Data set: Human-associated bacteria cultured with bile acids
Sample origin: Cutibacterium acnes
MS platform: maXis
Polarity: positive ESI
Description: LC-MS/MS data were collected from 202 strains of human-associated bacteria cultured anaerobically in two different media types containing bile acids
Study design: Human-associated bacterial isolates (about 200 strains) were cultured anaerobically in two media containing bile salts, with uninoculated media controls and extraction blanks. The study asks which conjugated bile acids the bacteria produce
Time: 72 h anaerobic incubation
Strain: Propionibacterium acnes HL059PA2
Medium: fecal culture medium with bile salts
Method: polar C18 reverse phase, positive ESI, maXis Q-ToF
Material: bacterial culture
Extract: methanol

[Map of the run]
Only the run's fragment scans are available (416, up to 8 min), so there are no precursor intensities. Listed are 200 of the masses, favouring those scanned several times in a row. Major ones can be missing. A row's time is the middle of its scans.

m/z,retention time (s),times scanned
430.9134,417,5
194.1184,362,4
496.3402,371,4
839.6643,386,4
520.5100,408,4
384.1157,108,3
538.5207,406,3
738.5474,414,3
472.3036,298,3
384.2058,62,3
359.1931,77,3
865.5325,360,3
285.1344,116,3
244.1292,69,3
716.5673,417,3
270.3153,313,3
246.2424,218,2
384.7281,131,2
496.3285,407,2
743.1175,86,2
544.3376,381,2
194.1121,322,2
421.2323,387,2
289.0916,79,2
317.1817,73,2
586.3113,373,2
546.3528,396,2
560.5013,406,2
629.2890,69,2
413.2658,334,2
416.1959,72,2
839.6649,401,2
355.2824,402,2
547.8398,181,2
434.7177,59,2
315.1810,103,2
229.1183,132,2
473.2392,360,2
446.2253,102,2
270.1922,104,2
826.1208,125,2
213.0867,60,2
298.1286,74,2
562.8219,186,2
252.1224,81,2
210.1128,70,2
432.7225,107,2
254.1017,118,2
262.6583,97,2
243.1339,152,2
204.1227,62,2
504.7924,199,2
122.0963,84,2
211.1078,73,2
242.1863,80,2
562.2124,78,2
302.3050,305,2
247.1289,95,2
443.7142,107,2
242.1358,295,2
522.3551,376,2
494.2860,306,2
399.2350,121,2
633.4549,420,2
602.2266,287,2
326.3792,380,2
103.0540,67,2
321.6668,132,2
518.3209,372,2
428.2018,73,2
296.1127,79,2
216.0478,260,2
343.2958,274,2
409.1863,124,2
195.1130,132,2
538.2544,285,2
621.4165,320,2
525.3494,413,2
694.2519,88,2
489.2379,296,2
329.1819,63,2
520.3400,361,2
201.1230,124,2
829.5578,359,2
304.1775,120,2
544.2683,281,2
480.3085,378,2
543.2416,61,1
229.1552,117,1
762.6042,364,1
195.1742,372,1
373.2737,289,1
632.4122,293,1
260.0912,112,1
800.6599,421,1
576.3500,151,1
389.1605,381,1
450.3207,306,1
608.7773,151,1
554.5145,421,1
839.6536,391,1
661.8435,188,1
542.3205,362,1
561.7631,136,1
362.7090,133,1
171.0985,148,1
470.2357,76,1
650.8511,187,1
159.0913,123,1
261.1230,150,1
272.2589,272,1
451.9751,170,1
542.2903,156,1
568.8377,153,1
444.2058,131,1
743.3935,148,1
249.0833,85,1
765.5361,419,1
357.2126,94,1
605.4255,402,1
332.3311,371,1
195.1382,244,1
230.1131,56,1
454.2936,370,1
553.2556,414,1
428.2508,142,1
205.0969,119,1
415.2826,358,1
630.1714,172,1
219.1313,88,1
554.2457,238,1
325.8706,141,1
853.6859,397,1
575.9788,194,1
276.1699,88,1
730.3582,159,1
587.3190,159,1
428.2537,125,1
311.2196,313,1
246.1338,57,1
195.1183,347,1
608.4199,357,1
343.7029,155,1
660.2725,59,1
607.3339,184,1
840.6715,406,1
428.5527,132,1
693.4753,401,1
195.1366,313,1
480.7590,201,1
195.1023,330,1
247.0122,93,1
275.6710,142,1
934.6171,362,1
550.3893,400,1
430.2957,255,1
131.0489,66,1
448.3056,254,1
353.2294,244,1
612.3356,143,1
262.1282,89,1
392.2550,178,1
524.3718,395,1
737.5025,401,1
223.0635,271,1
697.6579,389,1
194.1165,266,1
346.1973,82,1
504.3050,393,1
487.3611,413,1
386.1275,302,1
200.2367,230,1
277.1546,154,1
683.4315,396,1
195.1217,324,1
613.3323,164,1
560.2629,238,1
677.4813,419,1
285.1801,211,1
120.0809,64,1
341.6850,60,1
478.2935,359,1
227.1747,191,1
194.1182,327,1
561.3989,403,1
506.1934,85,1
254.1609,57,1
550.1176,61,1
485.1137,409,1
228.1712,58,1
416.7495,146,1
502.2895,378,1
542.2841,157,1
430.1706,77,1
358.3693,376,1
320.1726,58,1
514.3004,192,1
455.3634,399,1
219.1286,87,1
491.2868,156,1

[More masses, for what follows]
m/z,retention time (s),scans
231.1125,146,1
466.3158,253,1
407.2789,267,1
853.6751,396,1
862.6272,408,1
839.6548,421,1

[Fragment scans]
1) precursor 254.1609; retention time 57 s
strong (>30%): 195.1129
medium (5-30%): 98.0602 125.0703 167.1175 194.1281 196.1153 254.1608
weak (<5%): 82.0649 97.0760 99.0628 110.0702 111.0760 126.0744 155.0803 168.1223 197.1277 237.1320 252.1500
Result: [M+H]+ of C11H19N5O2; a weak lead is Verpacamide A, NC(N)=NCCCC1NC(=O)C2CCCN2C1=O or something close to it. (p = 0.58). Likely class: Carboxylic acids and derivatives.
Annotated peaks:
m/z 98.0602 C5H8NO+ (C6H12N4O lost)
m/z 110.0702 C5H8N3+ (C6H12N2O2 lost)
m/z 125.0703 C6H9N2O+ (C5H11N3O lost)
m/z 167.1175 C9H15N2O+ (C2H5N3O lost)
m/z 194.1281 C10H16N3O+ (CH4N2O lost)
m/z 195.1129 C10H15N2O2+ (CH5N3 lost)
m/z 254.1608 C11H20N5O2+ precursor

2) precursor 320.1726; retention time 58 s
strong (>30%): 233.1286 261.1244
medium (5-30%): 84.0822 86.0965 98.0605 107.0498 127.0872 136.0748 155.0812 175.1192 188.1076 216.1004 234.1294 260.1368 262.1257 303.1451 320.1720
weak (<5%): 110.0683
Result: [M+H]+ of C15H21N5O3; a weak lead is N=C(N)NCCCC1NC(=O)C(Cc2ccc(O)cc2)NC1=O or something close to it. (p = 0.69).
Annotated peaks:
m/z 86.0965 C5H12N+
m/z 98.0605 C5H8NO+
m/z 107.0498 C7H7O+
m/z 127.0872 C6H11N2O+ (C9H11N3O2 lost)
m/z 136.0748 C8H10NO+ (C7H12N4O2 lost)
m/z 155.0812 C7H11N2O2+ (C8H11N3O lost)
m/z 175.1192 C6H15N4O2+ (C9H7NO lost)
m/z 188.1076 C12H14NO+ (C3H8N4O2 lost)
m/z 233.1286 C13H17N2O2+ (C2H5N3O lost)
m/z 261.1244 C14H17N2O3+ (CH5N3 lost)
m/z 303.1451 C15H19N4O3+ (NH3 lost)
m/z 320.1720 C15H22N5O3+ precursor

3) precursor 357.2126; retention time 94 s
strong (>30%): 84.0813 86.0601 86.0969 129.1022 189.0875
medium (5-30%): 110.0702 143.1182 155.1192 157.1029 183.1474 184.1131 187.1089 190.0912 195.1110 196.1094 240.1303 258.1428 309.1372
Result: [M+H]+ of C16H28N4O5; a weak lead is Ile-Pro-Gln, CCC(C)C(N)C(=O)N1CCCC1C(=O)NC(CCC(N)=O)C(=O)O or something close to it. A better scan would help confirm this. (p = 0.51).
Annotated peaks:
m/z 84.0813 C5H10N+
m/z 86.0601 C4H8NO+
m/z 86.0969 C5H12N+
m/z 110.0702 C5H8N3+
m/z 129.1022 C6H13N2O+
m/z 143.1182 C7H15N2O+
m/z 189.0875 C7H13N2O4+ (C9H16N2O lost)
m/z 196.1094 C11H16O3+•
Ranked candidates for C16H28N4O5 [M+H]+:
Ile-Pro-Gln, CCC(C)C(N)C(=O)N1CCCC1C(=O)NC(CCC(N)=O)C(=O)O 0.28
Leu-Pro-Gln, CC(C)CC(N)C(=O)N1CCCC1C(=O)NC(CCC(N)=O)C(=O)O 0.14
none of these 0.58

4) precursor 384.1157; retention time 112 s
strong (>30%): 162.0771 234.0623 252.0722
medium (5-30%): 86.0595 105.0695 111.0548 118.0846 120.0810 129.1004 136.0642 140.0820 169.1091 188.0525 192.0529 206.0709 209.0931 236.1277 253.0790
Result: Likely S-N6-succinyladenosine, O=C(O)CC(Nc1ncnc2c1ncn2C1OC(CO)C(O)C1O)C(=O)O (C14H17N5O8, [M+H]+). (p = 0.78). Likely class: Purine nucleosides.
Annotated peaks:
m/z 86.0595 C4H8NO+
m/z 105.0695 C8H9+
m/z 111.0548 C5H7N2O+
m/z 120.0810 C8H10N+
m/z 140.0820 C6H10N3O+
m/z 162.0771 C7H8N5+
m/z 192.0529 C9H8N2O3+•
m/z 206.0709 C13H8N3+
m/z 234.0623 C9H8N5O3+ (C5H10O5 lost)
m/z 252.0722 C9H10N5O4+ (piece *n1cnc2c(NC(CC(=O)O)C(=O)O)ncnc21)
Ranked candidates for C14H17N5O8 [M+H]+:
S-N6-succinyladenosine, O=C(O)CC(Nc1ncnc2c1ncn2C1OC(CO)C(O)C1O)C(=O)O 0.78
none of these 0.22

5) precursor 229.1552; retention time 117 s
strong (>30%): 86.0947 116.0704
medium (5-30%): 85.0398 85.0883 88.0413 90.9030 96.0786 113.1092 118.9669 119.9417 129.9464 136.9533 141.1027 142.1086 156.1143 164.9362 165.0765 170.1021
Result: [M+H]+ of C11H20N2O3; a weak lead is H-Ile-Pro-OH, CCC(C)C(N)C(=O)N1CCCC1C(=O)O or something close to it. (p = 0.56). Likely class: Carboxylic acids and derivatives.
Annotated peaks:
m/z 85.0398 C3H5N2O+ (C8H16O2 lost)
m/z 116.0704 C5H10NO2+ (C6H11NO lost)
m/z 141.1027 C7H13N2O+ (C4H8O2 lost)
Ranked candidates for C11H20N2O3 [M+H]+:
H-Ile-Pro-OH, CCC(C)C(N)C(=O)N1CCCC1C(=O)O 0.15
Leucylproline, CC(C)CC(N)C(=O)N1CCCC1C(=O)O 0.09
none of these 0.76

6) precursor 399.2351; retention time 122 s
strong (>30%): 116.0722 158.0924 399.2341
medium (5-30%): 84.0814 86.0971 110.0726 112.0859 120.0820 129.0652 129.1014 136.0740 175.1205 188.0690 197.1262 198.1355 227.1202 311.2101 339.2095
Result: [M+H]+ of C17H30N6O5; a weak lead is Pyroglutamylisoleucylarginine, CCC(C)C(NC(=O)C1CCC(=O)N1)C(=O)NC(CCCN=C(N)N)C(=O)O or something close to it. (p = 0.61).
Annotated peaks:
m/z 84.0814 C5H10N+
m/z 86.0971 C5H12N+
m/z 112.0859 C5H10N3+
m/z 129.0652 C5H9N2O2+
m/z 129.1014 C6H13N2O+
m/z 136.0740 C6H8N4+•
m/z 158.0924 C6H12N3O2+
m/z 188.0690 C9H8N4O+•
m/z 197.1262 C8H15N5O+•
m/z 198.1355 C8H16N5O+
m/z 399.2341 C17H31N6O5+ precursor
Ranked candidates for C17H30N6O5 [M+H]+:
Pyroglutamylisoleucylarginine, CCC(C)C(NC(=O)C1CCC(=O)N1)C(=O)NC(CCCN=C(N)N)C(=O)O 0.16
CC(C)CC(NC(=O)C1CCC(=O)N1)C(=O)NC(CCCN=C(N)N)C(=O)O 0.08
none of these 0.76

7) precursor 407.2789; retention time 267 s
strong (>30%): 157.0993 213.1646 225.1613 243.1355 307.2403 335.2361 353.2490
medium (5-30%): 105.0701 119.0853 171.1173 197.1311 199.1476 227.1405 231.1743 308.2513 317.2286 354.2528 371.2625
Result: Likely 3-alpha-7-beta-12-keto, CC(CCC(=O)O)C1CCC2C3C(O)CC4CC(O)CCC4(C)C3CC(=O)C12C (C24H38O5, [M+H]+).

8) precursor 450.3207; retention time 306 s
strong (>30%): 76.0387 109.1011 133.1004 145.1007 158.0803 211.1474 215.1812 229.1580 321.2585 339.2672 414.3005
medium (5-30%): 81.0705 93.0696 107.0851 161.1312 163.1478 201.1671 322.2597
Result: Likely Glycoursodeoxycholic acid, CC(CCC(=O)NCC(=O)O)C1CCC2C3C(O)CC4CC(O)CCC4(C)C3CCC12C (C26H43NO5, [M+H]+). (p = 0.80). Likely class: Steroids and steroid derivatives.
Annotated peaks:
m/z 76.0387 C2H6NO2+
m/z 81.0705 C6H9+
m/z 93.0696 C7H9+
m/z 107.0851 C8H11+
m/z 109.1011 C8H13+
m/z 133.1004 C10H13+
m/z 145.1007 C11H13+
m/z 158.0803 C7H12NO3+ (piece *C(C)CCC(=O)NCC(=O)O)
m/z 161.1312 C12H17+
m/z 163.1478 C12H19+
m/z 211.1474 C16H19+
m/z 229.1580 C16H21O+
m/z 321.2585 C24H33+
m/z 322.2597 C16H36NO5+ (C10H8 lost)
m/z 339.2672 C24H35O+
m/z 414.3005 C26H40NO3+ (2 H2O lost)
Ranked candidates for C26H43NO5 [M+H]+:
Glycoursodeoxycholic acid, CC(CCC(=O)NCC(=O)O)C1CCC2C3C(O)CC4CC(O)CCC4(C)C3CCC12C 0.80
glycodeoxycholic acid, CC(CCC(=O)NCC(=O)O)C1CCC2C3CCC4CC(O)CCC4(C)C3CC(O)C12C 0.03
none of these 0.17

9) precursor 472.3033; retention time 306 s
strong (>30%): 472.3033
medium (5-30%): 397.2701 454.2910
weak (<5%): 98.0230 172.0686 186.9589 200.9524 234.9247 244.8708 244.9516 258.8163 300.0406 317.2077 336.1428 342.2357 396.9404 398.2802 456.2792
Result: [M+Na]+ of C26H43NO5; a weak lead is glycodeoxycholic acid, CC(CCC(=O)NCC(=O)O)C1CCC2C3CCC4CC(O)CCC4(C)C3CC(O)C12C or something close to it.

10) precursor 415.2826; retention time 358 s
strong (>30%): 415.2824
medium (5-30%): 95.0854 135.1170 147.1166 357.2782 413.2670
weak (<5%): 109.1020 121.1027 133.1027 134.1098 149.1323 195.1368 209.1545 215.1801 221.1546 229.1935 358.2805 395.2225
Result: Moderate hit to Deoxycholic acid, CC(CCC(=O)O)C1CCC2C3CCC4CC(O)CCC4(C)C3CC(O)C12C; C24H40O4 as [M+Na]+. The formula is firmer than the structure. Could also be ChenoDeoxyCholic acid (CC(CCC(=O)O)C1CCC2C3C(O)CC4CC(O)CCC4(C)C3CCC12C). Belongs to Lipids and lipid-like molecules > Steroids and steroid derivatives.
Annotated peaks:
m/z 95.0854 C7H11+
m/z 135.1170 C10H15+
m/z 147.1166 C11H15+
m/z 149.1323 C11H17+
m/z 195.1368 C12H19O2+
m/z 209.1545 C13H21O2+
m/z 215.1801 C16H23+
m/z 221.1546 C14H21O2+ (C10H19NaO2 lost)
m/z 357.2782 C24H37O2+
m/z 415.2824 C24H40NaO4+ precursor

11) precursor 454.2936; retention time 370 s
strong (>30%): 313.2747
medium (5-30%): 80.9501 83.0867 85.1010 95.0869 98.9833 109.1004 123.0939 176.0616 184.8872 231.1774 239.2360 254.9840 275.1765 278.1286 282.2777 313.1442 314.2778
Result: Lipid: LPE 16:0 (C21H44NO7P, [M+H]+).
Annotated peaks:
m/z 85.1010 C6H13+
m/z 98.9833 H4O4P+
m/z 109.1004 C8H13+
m/z 239.2360 C16H31O+
m/z 275.1765 C14H28O3P+ (C7H17NO4 lost)
m/z 282.2777 C18H36NO+ (C3H9O6P lost)
m/z 313.2747 C19H37O3+ (C2H8NO4P lost)

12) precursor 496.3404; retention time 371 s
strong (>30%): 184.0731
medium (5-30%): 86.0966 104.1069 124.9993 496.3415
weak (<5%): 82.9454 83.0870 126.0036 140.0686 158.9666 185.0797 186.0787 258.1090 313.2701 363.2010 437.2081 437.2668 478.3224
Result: C24H50NO7P, seen as [M+H]+: LPC 16:0. Belongs to lysophosphatidylcholine.
Annotated peaks:
m/z 86.0966 C5H12N+
m/z 104.1069 C5H14NO+
m/z 124.9993 C2H6O4P+
m/z 184.0731 C5H15NO4P+
m/z 258.1090 C8H21NO6P+
m/z 496.3415 C24H51NO7P+ precursor

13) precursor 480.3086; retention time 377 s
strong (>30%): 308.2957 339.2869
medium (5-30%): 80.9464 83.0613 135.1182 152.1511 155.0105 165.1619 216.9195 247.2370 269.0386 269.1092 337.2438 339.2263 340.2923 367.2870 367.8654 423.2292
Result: Level 3: LPE 18:1 | C23H46NO7P | [M+H]+.
Annotated peaks:
m/z 155.0105 C3H8O5P+
m/z 308.2957 C20H38NO+ (C3H9O6P lost)
m/z 339.2869 C21H39O3+ (C2H8NO4P lost)

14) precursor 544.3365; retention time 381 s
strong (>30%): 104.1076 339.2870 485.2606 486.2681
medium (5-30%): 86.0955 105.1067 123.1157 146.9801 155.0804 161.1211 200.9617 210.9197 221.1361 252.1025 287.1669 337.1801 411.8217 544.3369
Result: Tentatively the lipid LPC 18:1 (C26H52NO7P, [M+Na]+). (p = 0.66).
Annotated peaks:
m/z 86.0955 C5H12N+
m/z 104.1076 C5H14NO+
m/z 123.1157 C9H15+
m/z 485.2606 C23H43NaO7P+ (C3H9N lost)

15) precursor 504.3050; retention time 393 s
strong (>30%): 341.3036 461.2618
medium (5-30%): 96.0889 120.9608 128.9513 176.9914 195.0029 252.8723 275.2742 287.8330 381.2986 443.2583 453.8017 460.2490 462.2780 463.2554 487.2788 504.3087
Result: Likely the lipid LPE 18:0 (C23H48NO7P, [M+Na]+). (p = 0.89).
Annotated peaks:
m/z 176.9914 C3H7NaO5P+
m/z 195.0029 C3H9NaO6P+
m/z 275.2742 C20H35+
m/z 341.3036 C21H41O3+ (C2H7NNaO4P lost)
m/z 381.2986 C21H42NaO4+ (C2H6NO3P lost)
m/z 461.2618 C21H43NaO7P+ (C2H5N lost)
m/z 487.2788 C23H45NaO7P+ (NH3 lost)
m/z 504.3087 C23H48NNaO7P+ precursor

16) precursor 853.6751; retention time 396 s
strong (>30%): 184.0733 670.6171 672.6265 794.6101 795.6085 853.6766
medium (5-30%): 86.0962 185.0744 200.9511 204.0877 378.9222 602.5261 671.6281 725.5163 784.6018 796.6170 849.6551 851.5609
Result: Likely the lipid SM 42:1;O3 (C47H95N2O7P, [M+Na]+). A better scan would help confirm this. (p = 0.70).
Annotated peaks:
m/z 86.0962 C5H12N+
m/z 602.5261 C35H73NO4P+
m/z 725.5163 C38H75N2NaO7P+ (C9H20 lost)
m/z 853.6766 C47H95N2NaO7P+ precursor

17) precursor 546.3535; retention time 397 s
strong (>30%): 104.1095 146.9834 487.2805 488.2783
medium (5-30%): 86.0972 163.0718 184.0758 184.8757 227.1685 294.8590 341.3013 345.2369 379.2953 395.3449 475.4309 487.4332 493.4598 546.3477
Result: Tentatively the lipid LPC 18:0 (C26H54NO7P, [M+Na]+). (p = 0.70).
Annotated peaks:
m/z 86.0972 C5H12N+
m/z 146.9834 C4H4O4P+
m/z 184.0758 C12H10NO+
m/z 487.2805 C23H45NaO7P+ (C3H9N lost)
m/z 546.3477 C26H54NNaO7P+ precursor

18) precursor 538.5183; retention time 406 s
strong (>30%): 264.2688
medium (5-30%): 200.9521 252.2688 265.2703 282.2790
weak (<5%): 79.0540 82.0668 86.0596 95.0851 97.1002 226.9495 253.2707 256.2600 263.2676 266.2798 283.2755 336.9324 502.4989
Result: Lipid: Cer 18:1;O2/16:0 (C34H67NO3, [M+H]+). Double-bond positions are not determined.
Annotated peaks:
m/z 252.2688 C17H34N+
m/z 264.2688 C18H34N+
m/z 282.2790 C18H36NO+

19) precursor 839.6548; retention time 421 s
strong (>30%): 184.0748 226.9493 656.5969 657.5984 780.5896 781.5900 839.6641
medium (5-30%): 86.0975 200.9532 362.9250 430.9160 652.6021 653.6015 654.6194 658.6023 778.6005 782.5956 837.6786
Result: Likely the lipid SM 41:1;O3 (C46H93N2O7P, [M+Na]+). (p = 0.70).
Annotated peaks:
m/z 184.0748 C12H10NO+
m/z 654.6194 C44H80NO2+
m/z 780.5896 C43H84NNaO7P+ (C3H9N lost)
m/z 839.6641 C46H93N2NaO7P+ precursor

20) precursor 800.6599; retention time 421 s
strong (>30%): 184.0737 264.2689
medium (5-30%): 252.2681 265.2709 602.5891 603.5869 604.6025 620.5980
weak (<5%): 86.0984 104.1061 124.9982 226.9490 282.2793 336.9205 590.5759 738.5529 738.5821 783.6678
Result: C46H89NO9, [M+H]+: HexCer 40:1;O3 or an isomer (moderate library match). Belongs to hexosylceramide.
Annotated peaks:
m/z 252.2681 C17H34N+
m/z 264.2689 C18H34N+
m/z 602.5891 C40H76NO2+ (C6H14O7 lost)
m/z 620.5980 C40H78NO3+ (C6H12O6 lost)

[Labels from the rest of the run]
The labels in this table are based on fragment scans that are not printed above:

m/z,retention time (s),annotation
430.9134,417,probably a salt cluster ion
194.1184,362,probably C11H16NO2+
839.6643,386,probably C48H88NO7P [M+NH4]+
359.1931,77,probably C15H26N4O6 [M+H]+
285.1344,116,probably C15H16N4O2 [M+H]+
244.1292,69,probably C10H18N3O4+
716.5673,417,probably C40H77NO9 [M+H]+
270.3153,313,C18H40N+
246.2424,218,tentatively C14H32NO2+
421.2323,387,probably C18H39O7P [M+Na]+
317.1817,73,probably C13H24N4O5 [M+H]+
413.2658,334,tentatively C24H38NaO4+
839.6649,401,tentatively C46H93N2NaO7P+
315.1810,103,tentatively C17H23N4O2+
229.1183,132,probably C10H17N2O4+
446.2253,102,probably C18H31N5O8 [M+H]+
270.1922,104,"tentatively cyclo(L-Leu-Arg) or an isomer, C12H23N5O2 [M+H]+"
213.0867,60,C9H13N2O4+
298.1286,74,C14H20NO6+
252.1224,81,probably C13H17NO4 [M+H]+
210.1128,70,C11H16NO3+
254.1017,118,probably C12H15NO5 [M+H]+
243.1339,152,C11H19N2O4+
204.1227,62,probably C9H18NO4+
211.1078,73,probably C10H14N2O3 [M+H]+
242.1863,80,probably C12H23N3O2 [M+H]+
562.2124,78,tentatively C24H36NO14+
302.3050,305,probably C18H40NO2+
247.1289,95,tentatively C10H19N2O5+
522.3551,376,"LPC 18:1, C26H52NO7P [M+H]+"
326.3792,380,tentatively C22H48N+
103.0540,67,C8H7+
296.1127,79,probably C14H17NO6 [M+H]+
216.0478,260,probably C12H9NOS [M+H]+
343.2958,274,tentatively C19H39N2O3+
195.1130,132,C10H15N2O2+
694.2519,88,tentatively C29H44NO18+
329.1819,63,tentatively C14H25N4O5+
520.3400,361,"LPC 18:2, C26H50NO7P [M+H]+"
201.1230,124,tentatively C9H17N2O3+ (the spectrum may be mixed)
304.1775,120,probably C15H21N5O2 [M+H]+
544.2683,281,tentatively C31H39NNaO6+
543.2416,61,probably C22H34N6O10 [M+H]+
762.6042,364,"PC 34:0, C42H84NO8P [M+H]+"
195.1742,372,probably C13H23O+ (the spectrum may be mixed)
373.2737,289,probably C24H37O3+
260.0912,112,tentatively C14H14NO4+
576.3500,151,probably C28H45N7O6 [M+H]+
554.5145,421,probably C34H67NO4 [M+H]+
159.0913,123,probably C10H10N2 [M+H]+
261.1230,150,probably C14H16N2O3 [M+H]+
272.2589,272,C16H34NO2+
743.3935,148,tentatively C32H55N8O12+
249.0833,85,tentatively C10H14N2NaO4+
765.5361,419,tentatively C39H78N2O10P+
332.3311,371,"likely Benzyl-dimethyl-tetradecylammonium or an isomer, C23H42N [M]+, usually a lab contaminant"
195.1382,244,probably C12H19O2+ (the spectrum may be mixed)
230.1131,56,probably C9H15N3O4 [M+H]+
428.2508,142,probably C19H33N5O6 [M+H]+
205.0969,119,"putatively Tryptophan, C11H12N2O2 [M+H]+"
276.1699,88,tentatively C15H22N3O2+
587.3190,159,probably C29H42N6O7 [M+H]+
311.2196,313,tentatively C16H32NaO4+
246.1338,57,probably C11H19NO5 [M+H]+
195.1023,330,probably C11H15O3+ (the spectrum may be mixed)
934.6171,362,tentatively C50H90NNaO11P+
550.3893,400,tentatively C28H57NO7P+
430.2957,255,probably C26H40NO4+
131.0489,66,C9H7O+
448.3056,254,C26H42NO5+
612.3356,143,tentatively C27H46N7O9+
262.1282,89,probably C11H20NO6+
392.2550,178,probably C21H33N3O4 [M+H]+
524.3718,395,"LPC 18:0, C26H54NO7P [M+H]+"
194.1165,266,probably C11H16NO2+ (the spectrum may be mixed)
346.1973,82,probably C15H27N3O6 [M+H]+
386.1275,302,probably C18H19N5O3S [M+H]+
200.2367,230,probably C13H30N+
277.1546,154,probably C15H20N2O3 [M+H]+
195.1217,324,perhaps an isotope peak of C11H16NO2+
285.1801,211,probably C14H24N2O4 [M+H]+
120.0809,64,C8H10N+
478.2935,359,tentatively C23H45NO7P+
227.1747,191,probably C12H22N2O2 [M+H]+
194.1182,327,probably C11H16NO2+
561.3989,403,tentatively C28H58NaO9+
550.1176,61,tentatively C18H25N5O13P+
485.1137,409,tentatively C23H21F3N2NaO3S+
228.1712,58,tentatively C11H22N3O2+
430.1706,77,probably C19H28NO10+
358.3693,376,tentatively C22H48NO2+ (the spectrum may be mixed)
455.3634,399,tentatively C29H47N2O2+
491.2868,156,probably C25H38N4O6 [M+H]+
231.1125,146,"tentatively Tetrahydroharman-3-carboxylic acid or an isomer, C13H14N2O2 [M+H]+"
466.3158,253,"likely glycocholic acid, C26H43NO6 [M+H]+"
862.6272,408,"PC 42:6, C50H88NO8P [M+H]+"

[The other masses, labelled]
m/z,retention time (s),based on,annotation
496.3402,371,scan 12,"putatively LPC 16:0, C24H50NO7P [M+H]+"
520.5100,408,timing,probably [M+H-H2O]+ of the molecule that gives 538.5207 (Cer 18:1;O2/16:0)
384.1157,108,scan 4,"likely S-N6-succinyladenosine, C14H17N5O8 [M+H]+"
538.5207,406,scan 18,"Cer 18:1;O2/16:0, C34H67NO3 [M+H]+"
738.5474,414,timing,probably [M+Na]+ of the molecule that gives 716.5673 (C40H77NO9)
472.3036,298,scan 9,"tentatively glycodeoxycholic acid or an isomer, C26H43NO5 [M+Na]+"
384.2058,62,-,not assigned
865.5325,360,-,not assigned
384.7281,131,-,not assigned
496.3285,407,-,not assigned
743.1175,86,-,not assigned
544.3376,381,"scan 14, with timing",probably [M+Na]+ of the molecule that gives 522.3551 (LPC 18:1)
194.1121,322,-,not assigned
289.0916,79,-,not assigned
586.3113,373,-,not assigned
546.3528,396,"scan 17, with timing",probably [M+Na]+ of the molecule that gives 524.3718 (LPC 18:0)
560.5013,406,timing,probably [M+Na]+ of the molecule that gives 538.5207 (Cer 18:1;O2/16:0)
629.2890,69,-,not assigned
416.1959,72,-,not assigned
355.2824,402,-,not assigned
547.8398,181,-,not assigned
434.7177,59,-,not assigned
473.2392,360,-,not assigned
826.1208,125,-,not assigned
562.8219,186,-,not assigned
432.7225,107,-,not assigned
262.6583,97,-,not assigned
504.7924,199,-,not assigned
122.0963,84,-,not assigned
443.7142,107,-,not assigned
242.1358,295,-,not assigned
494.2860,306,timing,probably [M+2Na-H]+ of the molecule that gives 450.3207 (likely Glycoursodeoxycholic acid)
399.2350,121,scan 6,"tentatively Pyroglutamylisoleucylarginine or an isomer, C17H30N6O5 [M+H]+"
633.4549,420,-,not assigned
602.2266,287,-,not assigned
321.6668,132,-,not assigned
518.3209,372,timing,probably [M+Na]+ of the molecule that gives 496.3402 (putatively LPC 16:0)
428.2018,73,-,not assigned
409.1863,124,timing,probably [2M+H]+ of the molecule that gives 205.0969 (putatively Tryptophan)
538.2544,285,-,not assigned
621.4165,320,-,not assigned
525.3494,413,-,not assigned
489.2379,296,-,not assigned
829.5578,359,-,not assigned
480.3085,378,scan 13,"LPE 18:1, C23H46NO7P [M+H]+"
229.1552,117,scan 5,"tentatively H-Ile-Pro-OH or an isomer, C11H20N2O3 [M+H]+"
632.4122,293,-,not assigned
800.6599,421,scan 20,"tentatively HexCer 40:1;O3 or an isomer, C46H89NO9 [M+H]+"
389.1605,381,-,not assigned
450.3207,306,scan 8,"likely Glycoursodeoxycholic acid, C26H43NO5 [M+H]+"
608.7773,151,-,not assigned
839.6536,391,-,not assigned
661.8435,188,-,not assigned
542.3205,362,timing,probably [M+Na]+ of the molecule that gives 520.3400 (LPC 18:2)
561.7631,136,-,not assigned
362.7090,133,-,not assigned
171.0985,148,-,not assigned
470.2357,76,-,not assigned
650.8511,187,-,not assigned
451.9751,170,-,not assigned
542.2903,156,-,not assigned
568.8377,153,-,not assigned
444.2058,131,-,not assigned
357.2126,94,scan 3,"tentatively Ile-Pro-Gln or an isomer, C16H28N4O5 [M+H]+"
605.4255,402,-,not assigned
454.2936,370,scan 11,"LPE 16:0, C21H44NO7P [M+H]+"
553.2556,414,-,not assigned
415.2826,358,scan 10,"tentatively Deoxycholic acid or an isomer, C24H40O4 [M+Na]+"
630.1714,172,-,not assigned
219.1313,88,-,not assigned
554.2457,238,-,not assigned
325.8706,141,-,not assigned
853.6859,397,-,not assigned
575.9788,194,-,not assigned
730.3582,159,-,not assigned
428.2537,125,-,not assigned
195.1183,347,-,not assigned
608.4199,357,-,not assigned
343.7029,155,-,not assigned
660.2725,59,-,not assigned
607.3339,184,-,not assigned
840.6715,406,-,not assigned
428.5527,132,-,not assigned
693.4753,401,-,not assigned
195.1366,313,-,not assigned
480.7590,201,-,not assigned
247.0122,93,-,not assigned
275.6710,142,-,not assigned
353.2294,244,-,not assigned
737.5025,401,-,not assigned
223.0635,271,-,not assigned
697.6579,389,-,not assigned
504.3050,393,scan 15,"likely LPE 18:0, C23H48NO7P [M+Na]+"
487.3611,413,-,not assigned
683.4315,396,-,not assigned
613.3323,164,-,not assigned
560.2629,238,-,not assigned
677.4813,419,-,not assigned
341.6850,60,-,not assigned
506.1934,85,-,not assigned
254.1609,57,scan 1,"tentatively Verpacamide A or an isomer, C11H19N5O2 [M+H]+"
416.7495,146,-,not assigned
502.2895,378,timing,probably [M+Na]+ of the molecule that gives 480.3085 (LPE 18:1)
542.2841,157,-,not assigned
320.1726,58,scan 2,"tentatively N=C(N)NCCCC1NC(=O)C(Cc2ccc(O)cc2)NC1=O or an isomer, C15H21N5O3 [M+H]+"
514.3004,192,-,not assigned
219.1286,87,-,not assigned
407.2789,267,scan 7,"likely 3-alpha-7-beta-12-keto, C24H38O5 [M+H]+"
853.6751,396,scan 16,"likely SM 42:1;O3, C47H95N2O7P [M+Na]+"
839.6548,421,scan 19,"likely SM 41:1;O3, C46H93N2O7P [M+Na]+"

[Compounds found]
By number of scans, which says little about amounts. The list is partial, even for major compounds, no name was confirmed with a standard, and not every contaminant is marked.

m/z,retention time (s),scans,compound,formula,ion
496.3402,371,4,putatively LPC 16:0,C24H50NO7P,[M+H]+
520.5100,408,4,Cer 18:1;O2/16:0,C34H67NO3,probably [M+H-H2O]+
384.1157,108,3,likely S-N6-succinyladenosine,C14H17N5O8,[M+H]+
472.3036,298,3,tentatively glycodeoxycholic acid or an isomer,C26H43NO5,[M+Na]+
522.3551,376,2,LPC 18:1,C26H52NO7P,[M+H]+
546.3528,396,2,LPC 18:0,C26H54NO7P,probably [M+Na]+
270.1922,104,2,tentatively cyclo(L-Leu-Arg) or an isomer,C12H23N5O2,[M+H]+
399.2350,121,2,tentatively Pyroglutamylisoleucylarginine or an isomer,C17H30N6O5,[M+H]+
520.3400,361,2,LPC 18:2,C26H50NO7P,[M+H]+
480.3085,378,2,LPE 18:1,C23H46NO7P,[M+H]+
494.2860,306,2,likely Glycoursodeoxycholic acid,C26H43NO5,probably [M+2Na-H]+
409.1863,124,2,putatively Tryptophan,C11H12N2O2,probably [2M+H]+
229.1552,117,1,tentatively H-Ile-Pro-OH or an isomer,C11H20N2O3,[M+H]+
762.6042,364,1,PC 34:0,C42H84NO8P,[M+H]+
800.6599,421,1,tentatively HexCer 40:1;O3 or an isomer,C46H89NO9,[M+H]+
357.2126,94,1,tentatively Ile-Pro-Gln or an isomer,C16H28N4O5,[M+H]+
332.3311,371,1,"likely Benzyl-dimethyl-tetradecylammonium or an isomer, usually a lab contaminant",C23H42N,[M]+
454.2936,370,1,LPE 16:0,C21H44NO7P,[M+H]+
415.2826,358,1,tentatively Deoxycholic acid or an isomer,C24H40O4,[M+Na]+
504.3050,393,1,likely LPE 18:0,C23H48NO7P,[M+Na]+
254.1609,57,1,tentatively Verpacamide A or an isomer,C11H19N5O2,[M+H]+
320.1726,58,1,tentatively N=C(N)NCCCC1NC(=O)C(Cc2ccc(O)cc2)NC1=O or an isomer,C15H21N5O3,[M+H]+
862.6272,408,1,PC 42:6,C50H88NO8P,[M+H]+
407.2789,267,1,likely 3-alpha-7-beta-12-keto,C24H38O5,[M+H]+
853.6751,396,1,likely SM 42:1;O3,C47H95N2O7P,[M+Na]+
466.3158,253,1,likely glycocholic acid,C26H43NO6,[M+H]+
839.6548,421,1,likely SM 41:1;O3,C46H93N2O7P,[M+Na]+
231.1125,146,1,tentatively Tetrahydroharman-3-carboxylic acid or an isomer,C13H14N2O2,[M+H]+